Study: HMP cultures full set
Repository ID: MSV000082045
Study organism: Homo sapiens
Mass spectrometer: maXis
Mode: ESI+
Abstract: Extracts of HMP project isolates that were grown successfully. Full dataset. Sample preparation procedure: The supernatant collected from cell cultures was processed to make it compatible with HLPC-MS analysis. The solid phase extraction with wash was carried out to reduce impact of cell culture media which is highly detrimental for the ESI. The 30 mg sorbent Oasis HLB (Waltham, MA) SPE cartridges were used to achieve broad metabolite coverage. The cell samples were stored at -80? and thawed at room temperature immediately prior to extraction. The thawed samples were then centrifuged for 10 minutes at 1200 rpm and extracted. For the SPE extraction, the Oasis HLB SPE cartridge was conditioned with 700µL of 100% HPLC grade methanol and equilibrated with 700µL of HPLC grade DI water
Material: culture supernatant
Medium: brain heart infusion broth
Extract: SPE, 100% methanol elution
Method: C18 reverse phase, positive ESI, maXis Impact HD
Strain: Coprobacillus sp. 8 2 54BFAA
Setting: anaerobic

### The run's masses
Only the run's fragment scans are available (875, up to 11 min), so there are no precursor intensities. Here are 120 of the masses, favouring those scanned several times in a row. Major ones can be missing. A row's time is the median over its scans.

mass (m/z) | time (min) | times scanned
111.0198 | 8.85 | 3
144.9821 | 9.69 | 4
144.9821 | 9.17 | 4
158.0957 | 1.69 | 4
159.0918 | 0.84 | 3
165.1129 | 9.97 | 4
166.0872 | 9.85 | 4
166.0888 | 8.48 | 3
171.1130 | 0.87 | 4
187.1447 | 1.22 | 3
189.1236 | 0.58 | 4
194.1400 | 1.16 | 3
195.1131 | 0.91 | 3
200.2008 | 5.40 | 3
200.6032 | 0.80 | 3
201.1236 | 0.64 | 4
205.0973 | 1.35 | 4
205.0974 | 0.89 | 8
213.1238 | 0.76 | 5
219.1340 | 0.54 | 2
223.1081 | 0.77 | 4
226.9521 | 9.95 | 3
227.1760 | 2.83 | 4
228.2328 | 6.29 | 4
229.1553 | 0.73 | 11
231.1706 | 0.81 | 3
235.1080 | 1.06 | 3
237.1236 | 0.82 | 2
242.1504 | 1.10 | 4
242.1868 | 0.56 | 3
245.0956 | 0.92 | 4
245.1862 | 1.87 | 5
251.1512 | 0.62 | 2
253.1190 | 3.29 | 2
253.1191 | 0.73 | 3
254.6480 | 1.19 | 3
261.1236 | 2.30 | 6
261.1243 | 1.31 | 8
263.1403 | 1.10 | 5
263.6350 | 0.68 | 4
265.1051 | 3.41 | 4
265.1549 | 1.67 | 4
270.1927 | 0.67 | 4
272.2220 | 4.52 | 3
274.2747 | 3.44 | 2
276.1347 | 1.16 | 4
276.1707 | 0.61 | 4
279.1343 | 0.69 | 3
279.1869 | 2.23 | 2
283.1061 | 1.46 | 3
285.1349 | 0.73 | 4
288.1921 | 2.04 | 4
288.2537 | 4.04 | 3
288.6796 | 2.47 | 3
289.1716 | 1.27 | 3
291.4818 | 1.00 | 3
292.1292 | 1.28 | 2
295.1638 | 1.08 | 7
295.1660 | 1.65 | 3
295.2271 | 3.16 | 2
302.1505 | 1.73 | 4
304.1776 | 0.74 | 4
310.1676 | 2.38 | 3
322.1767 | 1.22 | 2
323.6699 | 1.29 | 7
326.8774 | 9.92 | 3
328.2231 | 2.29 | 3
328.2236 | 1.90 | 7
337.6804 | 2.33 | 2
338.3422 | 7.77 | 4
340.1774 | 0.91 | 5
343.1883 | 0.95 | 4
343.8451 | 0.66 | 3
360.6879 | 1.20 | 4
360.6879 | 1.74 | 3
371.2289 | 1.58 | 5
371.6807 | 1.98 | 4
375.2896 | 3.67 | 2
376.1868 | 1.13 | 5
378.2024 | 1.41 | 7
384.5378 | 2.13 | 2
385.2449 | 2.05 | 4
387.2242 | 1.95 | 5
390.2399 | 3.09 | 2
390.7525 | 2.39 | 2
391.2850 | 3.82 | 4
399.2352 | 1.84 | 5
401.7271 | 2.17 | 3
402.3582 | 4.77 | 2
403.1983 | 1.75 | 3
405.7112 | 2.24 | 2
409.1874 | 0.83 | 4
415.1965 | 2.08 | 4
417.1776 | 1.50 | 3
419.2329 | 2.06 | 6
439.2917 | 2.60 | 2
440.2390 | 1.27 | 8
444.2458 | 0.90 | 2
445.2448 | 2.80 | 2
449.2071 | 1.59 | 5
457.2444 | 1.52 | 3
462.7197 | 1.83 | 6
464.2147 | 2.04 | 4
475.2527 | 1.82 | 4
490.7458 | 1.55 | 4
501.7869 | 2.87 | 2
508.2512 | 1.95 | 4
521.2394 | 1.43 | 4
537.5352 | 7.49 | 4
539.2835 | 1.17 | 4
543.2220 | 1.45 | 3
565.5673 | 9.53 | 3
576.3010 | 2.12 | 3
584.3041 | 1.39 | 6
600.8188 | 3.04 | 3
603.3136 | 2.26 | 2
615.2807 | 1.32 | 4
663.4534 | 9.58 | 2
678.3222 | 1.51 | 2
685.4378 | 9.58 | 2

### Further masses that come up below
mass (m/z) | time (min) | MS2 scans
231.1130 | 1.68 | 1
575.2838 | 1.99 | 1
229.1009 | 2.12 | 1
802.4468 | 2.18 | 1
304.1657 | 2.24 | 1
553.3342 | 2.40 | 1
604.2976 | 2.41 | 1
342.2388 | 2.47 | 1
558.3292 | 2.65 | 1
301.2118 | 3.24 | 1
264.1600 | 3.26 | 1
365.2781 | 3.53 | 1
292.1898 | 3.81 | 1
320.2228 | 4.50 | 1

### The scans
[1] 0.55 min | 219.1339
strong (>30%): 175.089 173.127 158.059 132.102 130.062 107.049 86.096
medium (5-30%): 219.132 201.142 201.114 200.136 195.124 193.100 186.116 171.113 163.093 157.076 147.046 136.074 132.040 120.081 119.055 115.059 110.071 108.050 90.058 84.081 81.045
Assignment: [M+H]+ of C9H18N2O4; a weak lead is Serylleucine, CC(C)CC(NC(=O)C(N)CO)C(=O)O or something close to it. Confidence 0.66. Likely class: Carboxylic acids and derivatives.
Chance of each structure for C9H18N2O4 [M+H]+:
0.23 Serylleucine, CC(C)CC(NC(=O)C(N)CO)C(=O)O
0.03 Ser-Ile, CCC(C)C(NC(=O)C(N)CO)C(=O)O
0.74 something else
Peak formulas, by exact mass:
81.045 C4H5N2+
84.081 C5H10N+
86.096 C5H12N+
107.049 C7H7O+
132.102 C6H14NO2+ (C3H5NO2 lost)
171.113 C8H15N2O2+ (CH4O2 lost)
173.127 C8H17N2O2+ (CH2O2 lost)
219.132 precursor

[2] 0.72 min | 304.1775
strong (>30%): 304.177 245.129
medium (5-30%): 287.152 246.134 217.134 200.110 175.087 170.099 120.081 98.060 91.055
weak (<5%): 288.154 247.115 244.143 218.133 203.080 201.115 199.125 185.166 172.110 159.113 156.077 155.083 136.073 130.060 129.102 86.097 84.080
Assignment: Likely N=C(N)NCCCC1NC(=O)C(Cc2ccccc2)NC1=O or a close isomer (C15H21N5O2, [M+H]+). Confidence 0.76. Likely class: Carboxylic acids and derivatives.
Peak formulas, by exact mass:
84.080 C5H10N+
86.097 C5H12N+
91.055 C7H7+
98.060 C5H8NO+
129.102 C6H13N2O+
130.060 C4H8N3O2+
156.077 C6H10N3O2+
159.113 C7H15N2O2+
175.087 C10H11N2O+
203.080 C11H11N2O2+
217.134 C13H17N2O+ (C2H5N3O lost)
244.143 C14H18N3O+ (CH4N2O lost)
245.129 C14H17N2O2+ (CH5N3 lost)
287.152 C15H19N4O2+ (NH3 lost)
304.177 precursor

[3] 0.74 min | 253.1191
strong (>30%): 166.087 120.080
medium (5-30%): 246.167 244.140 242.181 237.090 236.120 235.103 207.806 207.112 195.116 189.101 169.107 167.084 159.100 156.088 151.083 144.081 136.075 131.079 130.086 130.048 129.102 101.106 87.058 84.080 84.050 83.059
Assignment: Likely Ser-phe, NC(CO)C(=O)NC(Cc1ccccc1)C(=O)O or a close isomer (C12H16N2O4, [M+H]+). Confidence 0.75. Likely class: Carboxylic acids and derivatives.
Chance of each structure for C12H16N2O4 [M+H]+:
0.43 Ser-phe, NC(CO)C(=O)NC(Cc1ccccc1)C(=O)O
0.03 H-Phe-Ser-OH, NC(Cc1ccccc1)C(=O)NC(CO)C(=O)O
0.54 something else
Peak formulas, by exact mass:
84.080 C5H10N+
101.106 C5H13N2+
129.102 C6H13N2O+
130.048 C5H8NO3+
130.086 C6H12NO2+
136.075 C8H10NO+
144.081 C10H10N+
166.087 C9H12NO2+ (C3H5NO2 lost)
189.101 C11H13N2O+ (CH2O2 + H2O lost)
207.112 C11H15N2O2+ (CH2O2 lost)

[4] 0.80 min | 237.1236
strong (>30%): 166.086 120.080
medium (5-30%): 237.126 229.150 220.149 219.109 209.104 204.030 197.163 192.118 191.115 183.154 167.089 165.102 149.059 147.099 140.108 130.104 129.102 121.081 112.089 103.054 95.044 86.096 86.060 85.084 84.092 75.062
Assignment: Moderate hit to Ala-phe, N(C(=O)C(C)N)C(Cc1ccccc1)C(=O)O; C12H16N2O3 as [M+H]+. The formula is firmer than the structure. Class: Organic acids and derivatives / Carboxylic acids and derivatives.
Peak formulas, by exact mass:
103.054 C8H7+
149.059 C9H9O2+ (C3H8N2O lost)
166.086 C9H12NO2+ (C3H5NO lost)

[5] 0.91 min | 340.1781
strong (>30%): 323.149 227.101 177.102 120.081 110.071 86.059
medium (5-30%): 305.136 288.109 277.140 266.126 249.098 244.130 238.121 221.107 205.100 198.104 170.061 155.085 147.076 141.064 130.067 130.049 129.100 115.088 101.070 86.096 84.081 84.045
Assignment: Likely Alogliptin, Cn1c(=O)cc(N2CCCC(N)C2)n(Cc2ccccc2C#N)c1=O or a close isomer (C18H21N5O2, [M+H]+). This scan alone may not settle the call. Confidence 0.73.
Chance of each structure for C18H21N5O2 [M+H]+:
0.44 Alogliptin, Cn1c(=O)cc(N2CCCC(N)C2)n(Cc2ccccc2C#N)c1=O
0.56 something else
Peak formulas, by exact mass:
84.045 C4H6NO+
84.081 C5H10N+
86.096 C5H12N+
101.070 C4H9N2O+
110.071 C5H8N3+
155.085 C12H11+
177.102 C10H13N2O+
221.107 C15H13N2+
244.130 C13H16N4O+•
323.149 C18H19N4O2+ (NH3 lost)

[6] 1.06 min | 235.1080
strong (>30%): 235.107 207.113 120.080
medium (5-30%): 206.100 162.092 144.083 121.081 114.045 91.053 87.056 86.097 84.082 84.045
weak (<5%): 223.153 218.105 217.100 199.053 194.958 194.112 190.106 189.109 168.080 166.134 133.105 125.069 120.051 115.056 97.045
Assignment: Likely CYCLO(-PHE-SER), O=C1NC(Cc2ccccc2)C(=O)NC1CO or a close isomer (C12H14N2O3, [M+H]+). Confidence 0.70. Likely class: Carboxylic acids and derivatives.
Peak formulas, by exact mass:
84.045 C4H6NO+
87.056 C3H7N2O+
91.053 C7H7+
162.092 C10H12NO+ (C2H3NO2 lost)
207.113 C11H15N2O2+ (CO lost)
235.107 precursor

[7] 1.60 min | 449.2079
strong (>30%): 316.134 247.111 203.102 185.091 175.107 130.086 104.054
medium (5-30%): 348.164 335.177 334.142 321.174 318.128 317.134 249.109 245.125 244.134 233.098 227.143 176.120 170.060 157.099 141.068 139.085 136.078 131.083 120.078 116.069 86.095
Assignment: Likely CSCCC(NC(=O)C(NC(=O)C(N)C(C)O)C(C)O)C(=O)N1CCCC1C(=O)O or a close isomer (C18H32N4O7S, [M+H]+). Confidence 0.75. Likely class: Carboxylic acids and derivatives.
Peak formulas, by exact mass:
86.095 C5H12N+
104.054 C4H10NS+
130.086 C6H12NO2+
136.078 C5H14NOS+
175.107 C7H15N2O3+
185.091 C8H13N2O3+
203.102 C8H15N2O4+
227.143 C16H19O+
245.125 C9H17N4O4+
247.111 C10H19N2O3S+
249.109 C9H17N2O6+
317.134 C13H21N2O7+
348.164 C13H24N4O7+•

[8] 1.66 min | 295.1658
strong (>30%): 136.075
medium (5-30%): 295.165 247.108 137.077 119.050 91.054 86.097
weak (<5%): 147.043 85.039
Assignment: [M+H]+ of C15H22N2O4: H-Tyr-Leu-OH, CC(C)CC(NC(=O)C(N)Cc1ccc(O)cc1)C(=O)O, or an isomer much like it. Confidence 0.90. Likely class: Carboxylic acids and derivatives.
Chance of each structure for C15H22N2O4 [M+H]+:
0.38 H-Tyr-Leu-OH, CC(C)CC(NC(=O)C(N)Cc1ccc(O)cc1)C(=O)O
0.09 H-Tyr-Ile-OH, CCC(C)C(NC(=O)C(N)Cc1ccc(O)cc1)C(=O)O
0.53 something else
Peak formulas, by exact mass:
85.039 C3H5N2O+
86.097 C5H12N+
91.054 C7H7+
119.050 C8H7O+
136.075 C8H10NO+
147.043 C9H7O2+
247.108 C13H15N2O3+
295.165 precursor

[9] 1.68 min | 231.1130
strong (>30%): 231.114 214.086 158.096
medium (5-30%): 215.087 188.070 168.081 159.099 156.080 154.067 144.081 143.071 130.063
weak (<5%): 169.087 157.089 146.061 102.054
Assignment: Neutral formula C13H14N2O2 ([M+H]+); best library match Tetrahydroharman-3-carboxylic acid, SMILES CC1NC(C(=O)O)Cc2c1[nH]c1ccccc21.
Peak formulas, by exact mass:
102.054 C4H8NO2+
144.081 C10H10N+ (C3H5NO2 lost)
146.061 C9H8NO+ (C4H7NO lost)
156.080 C11H10N+ (C2H5NO2 lost)
158.096 C11H12N+ (C2H3NO2 lost)
168.081 C12H10N+ (CH5NO2 lost)
188.070 C11H10NO2+ (C2H5N lost)
214.086 C13H12NO2+ (NH3 lost)
231.114 precursor

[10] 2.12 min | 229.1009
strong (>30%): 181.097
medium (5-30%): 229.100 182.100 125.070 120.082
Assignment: [M+H]+ of C10H16N2O2S; a weak lead is cyclo(methionylpropyl), CSCCC1NC(=O)C2CCCN2C1=O or something close to it. Confidence 0.59.
Peak formulas, by exact mass:
125.070 C6H9N2O+
181.097 C9H13N2O2+ (CH4S lost)
229.100 precursor

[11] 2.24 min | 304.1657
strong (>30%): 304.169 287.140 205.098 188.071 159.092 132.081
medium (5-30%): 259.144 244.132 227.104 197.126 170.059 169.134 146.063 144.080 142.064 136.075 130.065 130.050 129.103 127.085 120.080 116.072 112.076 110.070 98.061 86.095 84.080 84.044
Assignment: [M+H]+ of C16H21N3O3; a weak lead is tryptophylvaline, CC(C)C(NC(=O)C(N)Cc1c[nH]c2ccccc12)C(=O)O or something close to it. Confidence 0.53. Likely class: Carboxylic acids and derivatives.
Peak formulas, by exact mass:
84.044 C4H6NO+
84.080 C5H10N+
110.070 C5H8N3+
112.076 C6H10NO+
127.085 C6H11N2O+
129.103 C6H13N2O+
130.050 C5H8NO3+
130.065 C9H8N+
132.081 C9H10N+
136.075 C8H10NO+
142.064 C10H8N+
144.080 C10H10N+
159.092 C10H11N2+
169.134 C9H17N2O+
170.059 C11H8NO+
188.071 C11H10NO2+
244.132 C15H18NO2+ (CH4N2O lost)
259.144 C15H19N2O2+ (CH3NO lost)
287.140 C16H19N2O3+ (NH3 lost)

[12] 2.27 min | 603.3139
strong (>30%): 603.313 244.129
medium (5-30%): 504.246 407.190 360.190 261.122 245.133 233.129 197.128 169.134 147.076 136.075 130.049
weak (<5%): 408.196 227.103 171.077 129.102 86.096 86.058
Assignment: Likely CC(C)C(N)C(=O)N1CCCC1C(=O)NC(Cc1ccc(O)cc1)C(=O)N1CCCC1C(=O)NC(CCC(N)=O)C(=O)O or a close isomer (C29H42N6O8, [M+H]+). Confidence 0.76.
Peak formulas, by exact mass:
86.096 C5H12N+
130.049 C5H8NO3+
136.075 C8H10NO+
147.076 C5H11N2O3+
169.134 C9H17N2O+
197.128 C10H17N2O2+
233.129 C13H17N2O2+
244.129 C10H18N3O4+
261.122 C14H17N2O3+
360.190 C19H26N3O4+
504.246 C24H34N5O7+ (C5H9NO lost)
603.313 precursor

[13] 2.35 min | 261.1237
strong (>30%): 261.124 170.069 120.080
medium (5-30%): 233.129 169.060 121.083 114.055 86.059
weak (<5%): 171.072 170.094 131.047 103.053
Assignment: [M+H]+ of C14H16N2O3. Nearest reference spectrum cyclo(Phe-4-Hyp), O=C1NC(Cc2ccccc2)C(=O)N2CC(O)CC12; the fit is partial, so an isomer is as likely.
Peak formulas, by exact mass:
103.053 C8H7+
114.055 C5H8NO2+
170.069 C7H10N2O3+•
233.129 C13H17N2O2+ (CO lost)
261.124 precursor

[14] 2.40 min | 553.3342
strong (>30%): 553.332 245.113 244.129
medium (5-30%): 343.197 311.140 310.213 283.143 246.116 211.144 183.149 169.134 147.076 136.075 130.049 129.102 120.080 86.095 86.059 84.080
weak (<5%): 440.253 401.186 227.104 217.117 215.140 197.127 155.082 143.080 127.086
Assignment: [M+H]+ of C26H44N6O7; a weak lead is CC(C)CC(N)C(=O)N1CCCC1C(=O)NC(C(=O)N1CCCC1C(=O)NC(CCC(N)=O)C(=O)O)C(C)C or something close to it. Confidence 0.57.
Peak formulas, by exact mass:
84.080 C5H10N+
86.059 C4H8NO+
86.095 C5H12N+
127.086 C6H11N2O+
129.102 C6H13N2O+
130.049 C5H8NO3+
136.075 C8H10NO+
147.076 C5H11N2O3+
169.134 C9H17N2O+
183.149 C10H19N2O+
197.127 C10H17N2O2+
211.144 C11H19N2O2+
244.129 C10H18N3O4+
283.143 C17H19N2O2+
310.213 C16H28N3O3+
343.197 C15H27N4O5+
553.332 precursor

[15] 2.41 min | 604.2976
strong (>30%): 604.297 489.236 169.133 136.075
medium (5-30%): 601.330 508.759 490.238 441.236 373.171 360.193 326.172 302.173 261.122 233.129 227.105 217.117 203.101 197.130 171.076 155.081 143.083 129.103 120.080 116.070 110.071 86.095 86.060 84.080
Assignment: [M+H]+ of C29H41N5O9; a weak lead is beta-casochemotide-1, CC(C)C(NC(=O)C1CCCN1C(=O)C(N)Cc1ccc(O)cc1)C(=O)NC(CCC(=O)O)C(=O)N1CCCC1C(=O)O or something close to it. Confidence 0.69. Likely class: Polypeptides.
Peak formulas, by exact mass:
84.080 C5H10N+
86.060 C4H8NO+
86.095 C5H12N+
110.071 C5H8N3+
116.070 C5H10NO2+
129.103 C6H13N2O+
136.075 C8H10NO+
155.081 C7H11N2O2+
169.133 C9H17N2O+
171.076 C7H11N2O3+
217.117 C9H17N2O4+
233.129 C13H17N2O2+
261.122 C14H17N2O3+
373.171 C15H25N4O7+
604.297 precursor

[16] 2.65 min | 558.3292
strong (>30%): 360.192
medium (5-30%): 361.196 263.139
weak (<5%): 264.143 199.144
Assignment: Likely CC(C)C(N)C(=O)NC(C(=O)N1CCCC1C(=O)N1CCCC1C(=O)NC(Cc1ccccc1)C(=O)O)C(C)C or a close isomer (C29H43N5O6, [M+H]+). Confidence 0.78. Likely class: Polypeptides.
Peak formulas, by exact mass:
263.139 C14H19N2O3+
360.192 C19H26N3O4+

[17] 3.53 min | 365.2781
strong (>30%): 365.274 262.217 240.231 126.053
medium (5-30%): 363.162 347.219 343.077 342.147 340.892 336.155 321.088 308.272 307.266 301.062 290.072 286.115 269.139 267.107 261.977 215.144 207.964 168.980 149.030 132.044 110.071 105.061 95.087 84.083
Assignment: [M+Na]+ of C19H38N2O3; a weak lead is Lauramidopropyl betaine, CCCCCCCCCCCC(=O)NCCC[N+](C)(C)CC(=O)[O-] or something close to it.

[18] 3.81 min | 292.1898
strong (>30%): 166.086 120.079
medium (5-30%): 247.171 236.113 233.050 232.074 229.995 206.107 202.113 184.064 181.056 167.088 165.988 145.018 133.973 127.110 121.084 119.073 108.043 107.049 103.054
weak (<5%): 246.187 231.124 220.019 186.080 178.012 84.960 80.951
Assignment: [M+H]+ of C17H25NO3; a weak lead is Phe-C8:0, CCCCCCCC(=O)NC(Cc1ccccc1)C(=O)O or something close to it. This scan alone may not settle the call. Confidence 0.68.
Chance of each structure for C17H25NO3 [M+H]+:
0.37 Phe-C8:0, CCCCCCCC(=O)NC(Cc1ccccc1)C(=O)O
0.03 CC(C)CCCCC(=O)NC(Cc1ccccc1)C(=O)O (in silico)
0.60 something else
Peak formulas, by exact mass:
103.054 C8H7+
107.049 C7H7O+
108.043 C6H6NO+
166.086 C9H12NO2+

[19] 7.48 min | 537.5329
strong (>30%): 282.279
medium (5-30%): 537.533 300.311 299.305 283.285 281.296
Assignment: [M+H]+ of C34H68N2O2; a weak lead is N-[2-(hexadecanoylamino)ethyl]hexadecanamide, CCCCCCCCCCCCCCCC(=O)NCCNC(=O)CCCCCCCCCCCCCCC or something close to it. Confidence 0.67. Likely class: Fatty Acyls.
Peak formulas, by exact mass:
281.296 C18H37N2+
282.279 C18H36NO+
299.305 C18H39N2O+
537.533 precursor

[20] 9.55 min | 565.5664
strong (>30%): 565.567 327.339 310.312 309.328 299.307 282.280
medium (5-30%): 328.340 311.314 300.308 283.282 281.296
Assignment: Likely N-[2-(hexadecanoylamino)ethyl]octadecanamide, CCCCCCCCCCCCCCCCCC(=O)NCCNC(=O)CCCCCCCCCCCCCCC or a close isomer (C36H72N2O2, [M+H]+). Confidence 0.73. Likely class: Fatty Acyls.
Peak formulas, by exact mass:
281.296 C18H37N2+
282.280 C18H36NO+
299.307 C18H39N2O+
309.328 C20H41N2+
310.312 C20H40NO+
327.339 C20H43N2O+
565.567 precursor

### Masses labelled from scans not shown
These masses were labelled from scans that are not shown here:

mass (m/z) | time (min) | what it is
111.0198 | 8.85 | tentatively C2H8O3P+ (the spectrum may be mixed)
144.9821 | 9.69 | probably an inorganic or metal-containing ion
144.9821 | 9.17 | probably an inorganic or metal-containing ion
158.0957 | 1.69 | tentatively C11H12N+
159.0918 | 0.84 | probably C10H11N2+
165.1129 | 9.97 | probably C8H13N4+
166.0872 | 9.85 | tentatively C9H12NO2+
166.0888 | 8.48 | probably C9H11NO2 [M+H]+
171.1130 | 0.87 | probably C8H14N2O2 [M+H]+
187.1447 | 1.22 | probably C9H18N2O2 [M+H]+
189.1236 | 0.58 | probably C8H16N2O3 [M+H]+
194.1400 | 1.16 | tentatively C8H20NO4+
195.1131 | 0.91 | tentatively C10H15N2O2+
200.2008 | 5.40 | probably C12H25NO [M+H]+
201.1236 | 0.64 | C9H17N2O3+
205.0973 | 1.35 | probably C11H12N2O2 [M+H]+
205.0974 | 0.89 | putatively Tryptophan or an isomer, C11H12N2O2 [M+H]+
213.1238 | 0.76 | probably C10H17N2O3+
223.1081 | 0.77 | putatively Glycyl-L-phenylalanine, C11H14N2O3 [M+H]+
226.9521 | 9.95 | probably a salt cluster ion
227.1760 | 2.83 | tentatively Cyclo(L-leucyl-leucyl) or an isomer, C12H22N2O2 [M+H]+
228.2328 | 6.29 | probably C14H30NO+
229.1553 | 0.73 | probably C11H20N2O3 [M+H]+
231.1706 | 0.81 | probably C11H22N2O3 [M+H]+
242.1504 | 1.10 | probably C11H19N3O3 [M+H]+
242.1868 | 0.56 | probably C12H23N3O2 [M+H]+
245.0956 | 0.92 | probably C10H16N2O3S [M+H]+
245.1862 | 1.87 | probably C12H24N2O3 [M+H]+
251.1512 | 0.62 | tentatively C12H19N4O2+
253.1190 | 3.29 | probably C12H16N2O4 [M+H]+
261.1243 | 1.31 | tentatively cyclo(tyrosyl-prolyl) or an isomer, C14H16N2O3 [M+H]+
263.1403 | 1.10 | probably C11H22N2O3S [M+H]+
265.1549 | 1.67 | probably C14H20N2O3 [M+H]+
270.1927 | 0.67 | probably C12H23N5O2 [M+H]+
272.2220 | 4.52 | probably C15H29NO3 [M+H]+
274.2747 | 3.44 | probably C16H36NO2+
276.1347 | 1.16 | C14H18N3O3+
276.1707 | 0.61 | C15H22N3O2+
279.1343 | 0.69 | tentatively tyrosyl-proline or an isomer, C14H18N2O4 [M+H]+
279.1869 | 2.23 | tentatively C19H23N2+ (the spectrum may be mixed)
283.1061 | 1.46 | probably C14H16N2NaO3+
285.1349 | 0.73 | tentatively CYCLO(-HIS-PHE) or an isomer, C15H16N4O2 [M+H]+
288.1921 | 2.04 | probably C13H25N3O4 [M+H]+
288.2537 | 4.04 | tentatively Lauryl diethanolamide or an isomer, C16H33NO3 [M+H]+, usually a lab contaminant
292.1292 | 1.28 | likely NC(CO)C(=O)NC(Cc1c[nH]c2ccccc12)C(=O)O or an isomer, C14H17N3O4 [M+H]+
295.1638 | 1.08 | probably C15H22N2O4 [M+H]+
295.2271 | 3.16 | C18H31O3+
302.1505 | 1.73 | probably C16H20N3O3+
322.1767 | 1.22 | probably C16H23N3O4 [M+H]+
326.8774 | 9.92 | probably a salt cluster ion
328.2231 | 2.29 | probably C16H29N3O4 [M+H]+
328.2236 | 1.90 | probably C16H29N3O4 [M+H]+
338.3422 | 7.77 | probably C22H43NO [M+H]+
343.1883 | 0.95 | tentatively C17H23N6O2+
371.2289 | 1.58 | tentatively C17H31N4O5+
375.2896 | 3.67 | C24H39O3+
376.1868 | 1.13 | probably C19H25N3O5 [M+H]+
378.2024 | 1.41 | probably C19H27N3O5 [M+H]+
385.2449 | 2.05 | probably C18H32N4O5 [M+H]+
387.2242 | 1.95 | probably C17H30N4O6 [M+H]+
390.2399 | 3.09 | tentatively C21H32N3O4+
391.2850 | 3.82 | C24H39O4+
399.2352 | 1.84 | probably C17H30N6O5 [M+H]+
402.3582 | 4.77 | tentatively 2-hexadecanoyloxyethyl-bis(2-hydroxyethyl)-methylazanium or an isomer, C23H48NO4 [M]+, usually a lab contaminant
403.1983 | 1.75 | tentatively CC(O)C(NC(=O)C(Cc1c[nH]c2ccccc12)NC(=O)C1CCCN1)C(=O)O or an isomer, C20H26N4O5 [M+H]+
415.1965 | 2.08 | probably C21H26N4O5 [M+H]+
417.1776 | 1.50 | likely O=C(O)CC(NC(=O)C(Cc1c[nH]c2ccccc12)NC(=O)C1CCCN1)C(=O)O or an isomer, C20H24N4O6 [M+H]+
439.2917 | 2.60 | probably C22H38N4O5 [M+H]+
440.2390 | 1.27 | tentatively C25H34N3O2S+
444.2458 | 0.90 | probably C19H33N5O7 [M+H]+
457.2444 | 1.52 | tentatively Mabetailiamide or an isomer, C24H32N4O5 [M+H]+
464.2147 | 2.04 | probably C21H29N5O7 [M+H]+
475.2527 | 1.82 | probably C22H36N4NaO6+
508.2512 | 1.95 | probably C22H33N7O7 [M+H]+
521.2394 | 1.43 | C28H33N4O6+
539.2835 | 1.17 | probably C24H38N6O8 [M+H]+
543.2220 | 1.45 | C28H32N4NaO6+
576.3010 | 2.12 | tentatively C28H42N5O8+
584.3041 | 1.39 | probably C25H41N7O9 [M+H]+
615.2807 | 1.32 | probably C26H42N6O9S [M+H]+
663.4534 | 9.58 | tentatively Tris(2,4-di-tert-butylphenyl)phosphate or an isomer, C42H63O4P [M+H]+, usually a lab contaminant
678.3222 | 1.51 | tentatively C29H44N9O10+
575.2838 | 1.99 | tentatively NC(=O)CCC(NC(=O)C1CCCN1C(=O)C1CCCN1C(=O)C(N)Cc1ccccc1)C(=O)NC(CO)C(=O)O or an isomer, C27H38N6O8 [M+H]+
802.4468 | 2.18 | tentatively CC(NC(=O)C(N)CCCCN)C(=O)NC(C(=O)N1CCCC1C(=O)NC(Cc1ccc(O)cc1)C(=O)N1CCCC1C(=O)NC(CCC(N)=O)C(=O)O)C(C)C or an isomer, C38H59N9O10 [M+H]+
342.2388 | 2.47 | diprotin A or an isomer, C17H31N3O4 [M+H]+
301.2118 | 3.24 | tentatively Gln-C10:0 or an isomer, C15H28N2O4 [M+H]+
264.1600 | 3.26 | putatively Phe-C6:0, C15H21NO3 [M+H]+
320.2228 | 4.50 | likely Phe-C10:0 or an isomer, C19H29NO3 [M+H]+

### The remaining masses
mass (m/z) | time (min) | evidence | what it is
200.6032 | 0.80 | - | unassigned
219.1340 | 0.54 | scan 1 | tentatively Serylleucine or an isomer, C9H18N2O4 [M+H]+
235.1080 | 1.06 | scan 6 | likely CYCLO(-PHE-SER) or an isomer, C12H14N2O3 [M+H]+
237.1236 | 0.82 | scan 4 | tentatively Ala-phe or an isomer, C12H16N2O3 [M+H]+
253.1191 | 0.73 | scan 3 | likely Ser-phe or an isomer, C12H16N2O4 [M+H]+
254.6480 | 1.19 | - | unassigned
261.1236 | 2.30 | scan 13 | tentatively cyclo(Phe-4-Hyp) or an isomer, C14H16N2O3 [M+H]+
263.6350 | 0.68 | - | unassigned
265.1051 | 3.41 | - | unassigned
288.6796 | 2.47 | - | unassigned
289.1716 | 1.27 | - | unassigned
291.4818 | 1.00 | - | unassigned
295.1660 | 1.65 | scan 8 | H-Tyr-Leu-OH or an isomer, C15H22N2O4 [M+H]+
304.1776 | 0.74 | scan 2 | likely N=C(N)NCCCC1NC(=O)C(Cc2ccccc2)NC1=O or an isomer, C15H21N5O2 [M+H]+
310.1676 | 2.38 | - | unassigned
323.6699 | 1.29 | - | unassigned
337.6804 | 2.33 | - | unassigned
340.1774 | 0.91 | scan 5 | likely Alogliptin or an isomer, C18H21N5O2 [M+H]+
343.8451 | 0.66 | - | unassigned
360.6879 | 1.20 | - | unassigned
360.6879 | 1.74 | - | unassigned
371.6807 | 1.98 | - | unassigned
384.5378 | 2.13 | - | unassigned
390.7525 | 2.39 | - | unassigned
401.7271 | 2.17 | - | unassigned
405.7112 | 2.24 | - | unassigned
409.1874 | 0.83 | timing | probably [2M+H]+ of the molecule that gives 205.0974 (putatively Tryptophan or an isomer)
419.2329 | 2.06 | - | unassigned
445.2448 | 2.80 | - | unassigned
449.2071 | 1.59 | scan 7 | likely CSCCC(NC(=O)C(NC(=O)C(N)C(C)O)C(C)O)C(=O)N1CCCC1C(=O)O or an isomer, C18H32N4O7S [M+H]+
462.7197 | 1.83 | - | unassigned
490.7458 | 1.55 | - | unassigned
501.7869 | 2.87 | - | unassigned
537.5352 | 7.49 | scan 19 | tentatively N-[2-(hexadecanoylamino)ethyl]hexadecanamide or an isomer, C34H68N2O2 [M+H]+, usually a lab contaminant
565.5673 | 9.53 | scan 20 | likely N-[2-(hexadecanoylamino)ethyl]octadecanamide or an isomer, C36H72N2O2 [M+H]+, usually a lab contaminant
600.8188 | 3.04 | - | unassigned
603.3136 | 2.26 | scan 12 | likely CC(C)C(N)C(=O)N1CCCC1C(=O)NC(Cc1ccc(O)cc1)C(=O)N1CCCC1C(=O)NC(CCC(N)=O)C(=O)O or an isomer, C29H42N6O8 [M+H]+
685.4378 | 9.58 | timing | probably [M+Na]+ of the molecule that gives 663.4534 (tentatively Tris(2,4-di-tert-butylphenyl)phosphate or an isomer), usually a lab contaminant
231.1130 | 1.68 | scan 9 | putatively Tetrahydroharman-3-carboxylic acid, C13H14N2O2 [M+H]+
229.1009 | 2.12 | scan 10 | tentatively cyclo(methionylpropyl) or an isomer, C10H16N2O2S [M+H]+
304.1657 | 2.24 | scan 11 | tentatively tryptophylvaline or an isomer, C16H21N3O3 [M+H]+
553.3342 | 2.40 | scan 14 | tentatively CC(C)CC(N)C(=O)N1CCCC1C(=O)NC(C(=O)N1CCCC1C(=O)NC(CCC(N)=O)C(=O)O)C(C)C or an isomer, C26H44N6O7 [M+H]+
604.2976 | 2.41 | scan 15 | tentatively beta-casochemotide-1 or an isomer, C29H41N5O9 [M+H]+
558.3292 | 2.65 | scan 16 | likely CC(C)C(N)C(=O)NC(C(=O)N1CCCC1C(=O)N1CCCC1C(=O)NC(Cc1ccccc1)C(=O)O)C(C)C or an isomer, C29H43N5O6 [M+H]+
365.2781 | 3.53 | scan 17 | tentatively Lauramidopropyl betaine or an isomer, C19H38N2O3 [M+Na]+, usually a lab contaminant
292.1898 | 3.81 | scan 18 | tentatively Phe-C8:0 or an isomer, C17H25NO3 [M+H]+

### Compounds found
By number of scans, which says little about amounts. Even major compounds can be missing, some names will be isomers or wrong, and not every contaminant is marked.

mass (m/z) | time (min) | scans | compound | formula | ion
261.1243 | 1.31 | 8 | tentatively cyclo(tyrosyl-prolyl) or an isomer | C14H16N2O3 | [M+H]+
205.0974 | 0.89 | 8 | putatively Tryptophan or an isomer | C11H12N2O2 | [M+H]+
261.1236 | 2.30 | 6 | tentatively cyclo(Phe-4-Hyp) or an isomer | C14H16N2O3 | [M+H]+
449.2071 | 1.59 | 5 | likely CSCCC(NC(=O)C(NC(=O)C(N)C(C)O)C(C)O)C(=O)N1CCCC1C(=O)O or an isomer | C18H32N4O7S | [M+H]+
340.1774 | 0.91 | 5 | likely Alogliptin or an isomer | C18H21N5O2 | [M+H]+
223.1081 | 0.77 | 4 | putatively Glycyl-L-phenylalanine | C11H14N2O3 | [M+H]+
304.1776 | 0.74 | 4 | likely N=C(N)NCCCC1NC(=O)C(Cc2ccccc2)NC1=O or an isomer | C15H21N5O2 | [M+H]+
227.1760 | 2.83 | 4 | tentatively Cyclo(L-leucyl-leucyl) or an isomer | C12H22N2O2 | [M+H]+
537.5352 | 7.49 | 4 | tentatively N-[2-(hexadecanoylamino)ethyl]hexadecanamide or an isomer, usually a lab contaminant | C34H68N2O2 | [M+H]+
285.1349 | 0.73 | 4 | tentatively CYCLO(-HIS-PHE) or an isomer | C15H16N4O2 | [M+H]+
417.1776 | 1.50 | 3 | likely O=C(O)CC(NC(=O)C(Cc1c[nH]c2ccccc12)NC(=O)C1CCCN1)C(=O)O or an isomer | C20H24N4O6 | [M+H]+
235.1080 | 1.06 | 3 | likely CYCLO(-PHE-SER) or an isomer | C12H14N2O3 | [M+H]+
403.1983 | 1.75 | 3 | tentatively CC(O)C(NC(=O)C(Cc1c[nH]c2ccccc12)NC(=O)C1CCCN1)C(=O)O or an isomer | C20H26N4O5 | [M+H]+
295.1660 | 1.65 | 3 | H-Tyr-Leu-OH or an isomer | C15H22N2O4 | [M+H]+
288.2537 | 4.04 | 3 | tentatively Lauryl diethanolamide or an isomer, usually a lab contaminant | C16H33NO3 | [M+H]+
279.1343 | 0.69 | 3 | tentatively tyrosyl-proline or an isomer | C14H18N2O4 | [M+H]+
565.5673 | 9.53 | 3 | likely N-[2-(hexadecanoylamino)ethyl]octadecanamide or an isomer, usually a lab contaminant | C36H72N2O2 | [M+H]+
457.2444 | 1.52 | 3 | tentatively Mabetailiamide or an isomer | C24H32N4O5 | [M+H]+
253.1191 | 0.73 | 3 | likely Ser-phe or an isomer | C12H16N2O4 | [M+H]+
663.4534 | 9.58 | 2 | tentatively Tris(2,4-di-tert-butylphenyl)phosphate or an isomer, usually a lab contaminant | C42H63O4P | [M+H]+
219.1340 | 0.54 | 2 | tentatively Serylleucine or an isomer | C9H18N2O4 | [M+H]+
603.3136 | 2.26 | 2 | likely CC(C)C(N)C(=O)N1CCCC1C(=O)NC(Cc1ccc(O)cc1)C(=O)N1CCCC1C(=O)NC(CCC(N)=O)C(=O)O or an isomer | C29H42N6O8 | [M+H]+
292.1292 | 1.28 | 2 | likely NC(CO)C(=O)NC(Cc1c[nH]c2ccccc12)C(=O)O or an isomer | C14H17N3O4 | [M+H]+
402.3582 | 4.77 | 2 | tentatively 2-hexadecanoyloxyethyl-bis(2-hydroxyethyl)-methylazanium or an isomer, usually a lab contaminant | C23H48NO4 | [M]+
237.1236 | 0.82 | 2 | tentatively Ala-phe or an isomer | C12H16N2O3 | [M+H]+
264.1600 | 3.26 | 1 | putatively Phe-C6:0 | C15H21NO3 | [M+H]+
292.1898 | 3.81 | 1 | tentatively Phe-C8:0 or an isomer | C17H25NO3 | [M+H]+
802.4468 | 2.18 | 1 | tentatively CC(NC(=O)C(N)CCCCN)C(=O)NC(C(=O)N1CCCC1C(=O)NC(Cc1ccc(O)cc1)C(=O)N1CCCC1C(=O)NC(CCC(N)=O)C(=O)O)C(C)C or an isomer | C38H59N9O10 | [M+H]+
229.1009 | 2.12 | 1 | tentatively cyclo(methionylpropyl) or an isomer | C10H16N2O2S | [M+H]+
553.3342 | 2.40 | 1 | tentatively CC(C)CC(N)C(=O)N1CCCC1C(=O)NC(C(=O)N1CCCC1C(=O)NC(CCC(N)=O)C(=O)O)C(C)C or an isomer | C26H44N6O7 | [M+H]+
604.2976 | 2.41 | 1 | tentatively beta-casochemotide-1 or an isomer | C29H41N5O9 | [M+H]+
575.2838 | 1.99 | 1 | tentatively NC(=O)CCC(NC(=O)C1CCCN1C(=O)C1CCCN1C(=O)C(N)Cc1ccccc1)C(=O)NC(CO)C(=O)O or an isomer | C27H38N6O8 | [M+H]+
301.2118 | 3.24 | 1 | tentatively Gln-C10:0 or an isomer | C15H28N2O4 | [M+H]+
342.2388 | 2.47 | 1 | diprotin A or an isomer | C17H31N3O4 | [M+H]+
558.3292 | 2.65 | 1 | likely CC(C)C(N)C(=O)NC(C(=O)N1CCCC1C(=O)N1CCCC1C(=O)NC(Cc1ccccc1)C(=O)O)C(C)C or an isomer | C29H43N5O6 | [M+H]+
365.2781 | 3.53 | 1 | tentatively Lauramidopropyl betaine or an isomer, usually a lab contaminant | C19H38N2O3 | [M+Na]+
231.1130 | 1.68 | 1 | putatively Tetrahydroharman-3-carboxylic acid | C13H14N2O2 | [M+H]+
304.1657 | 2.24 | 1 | tentatively tryptophylvaline or an isomer | C16H21N3O3 | [M+H]+
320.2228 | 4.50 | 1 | likely Phe-C10:0 or an isomer | C19H29NO3 | [M+H]+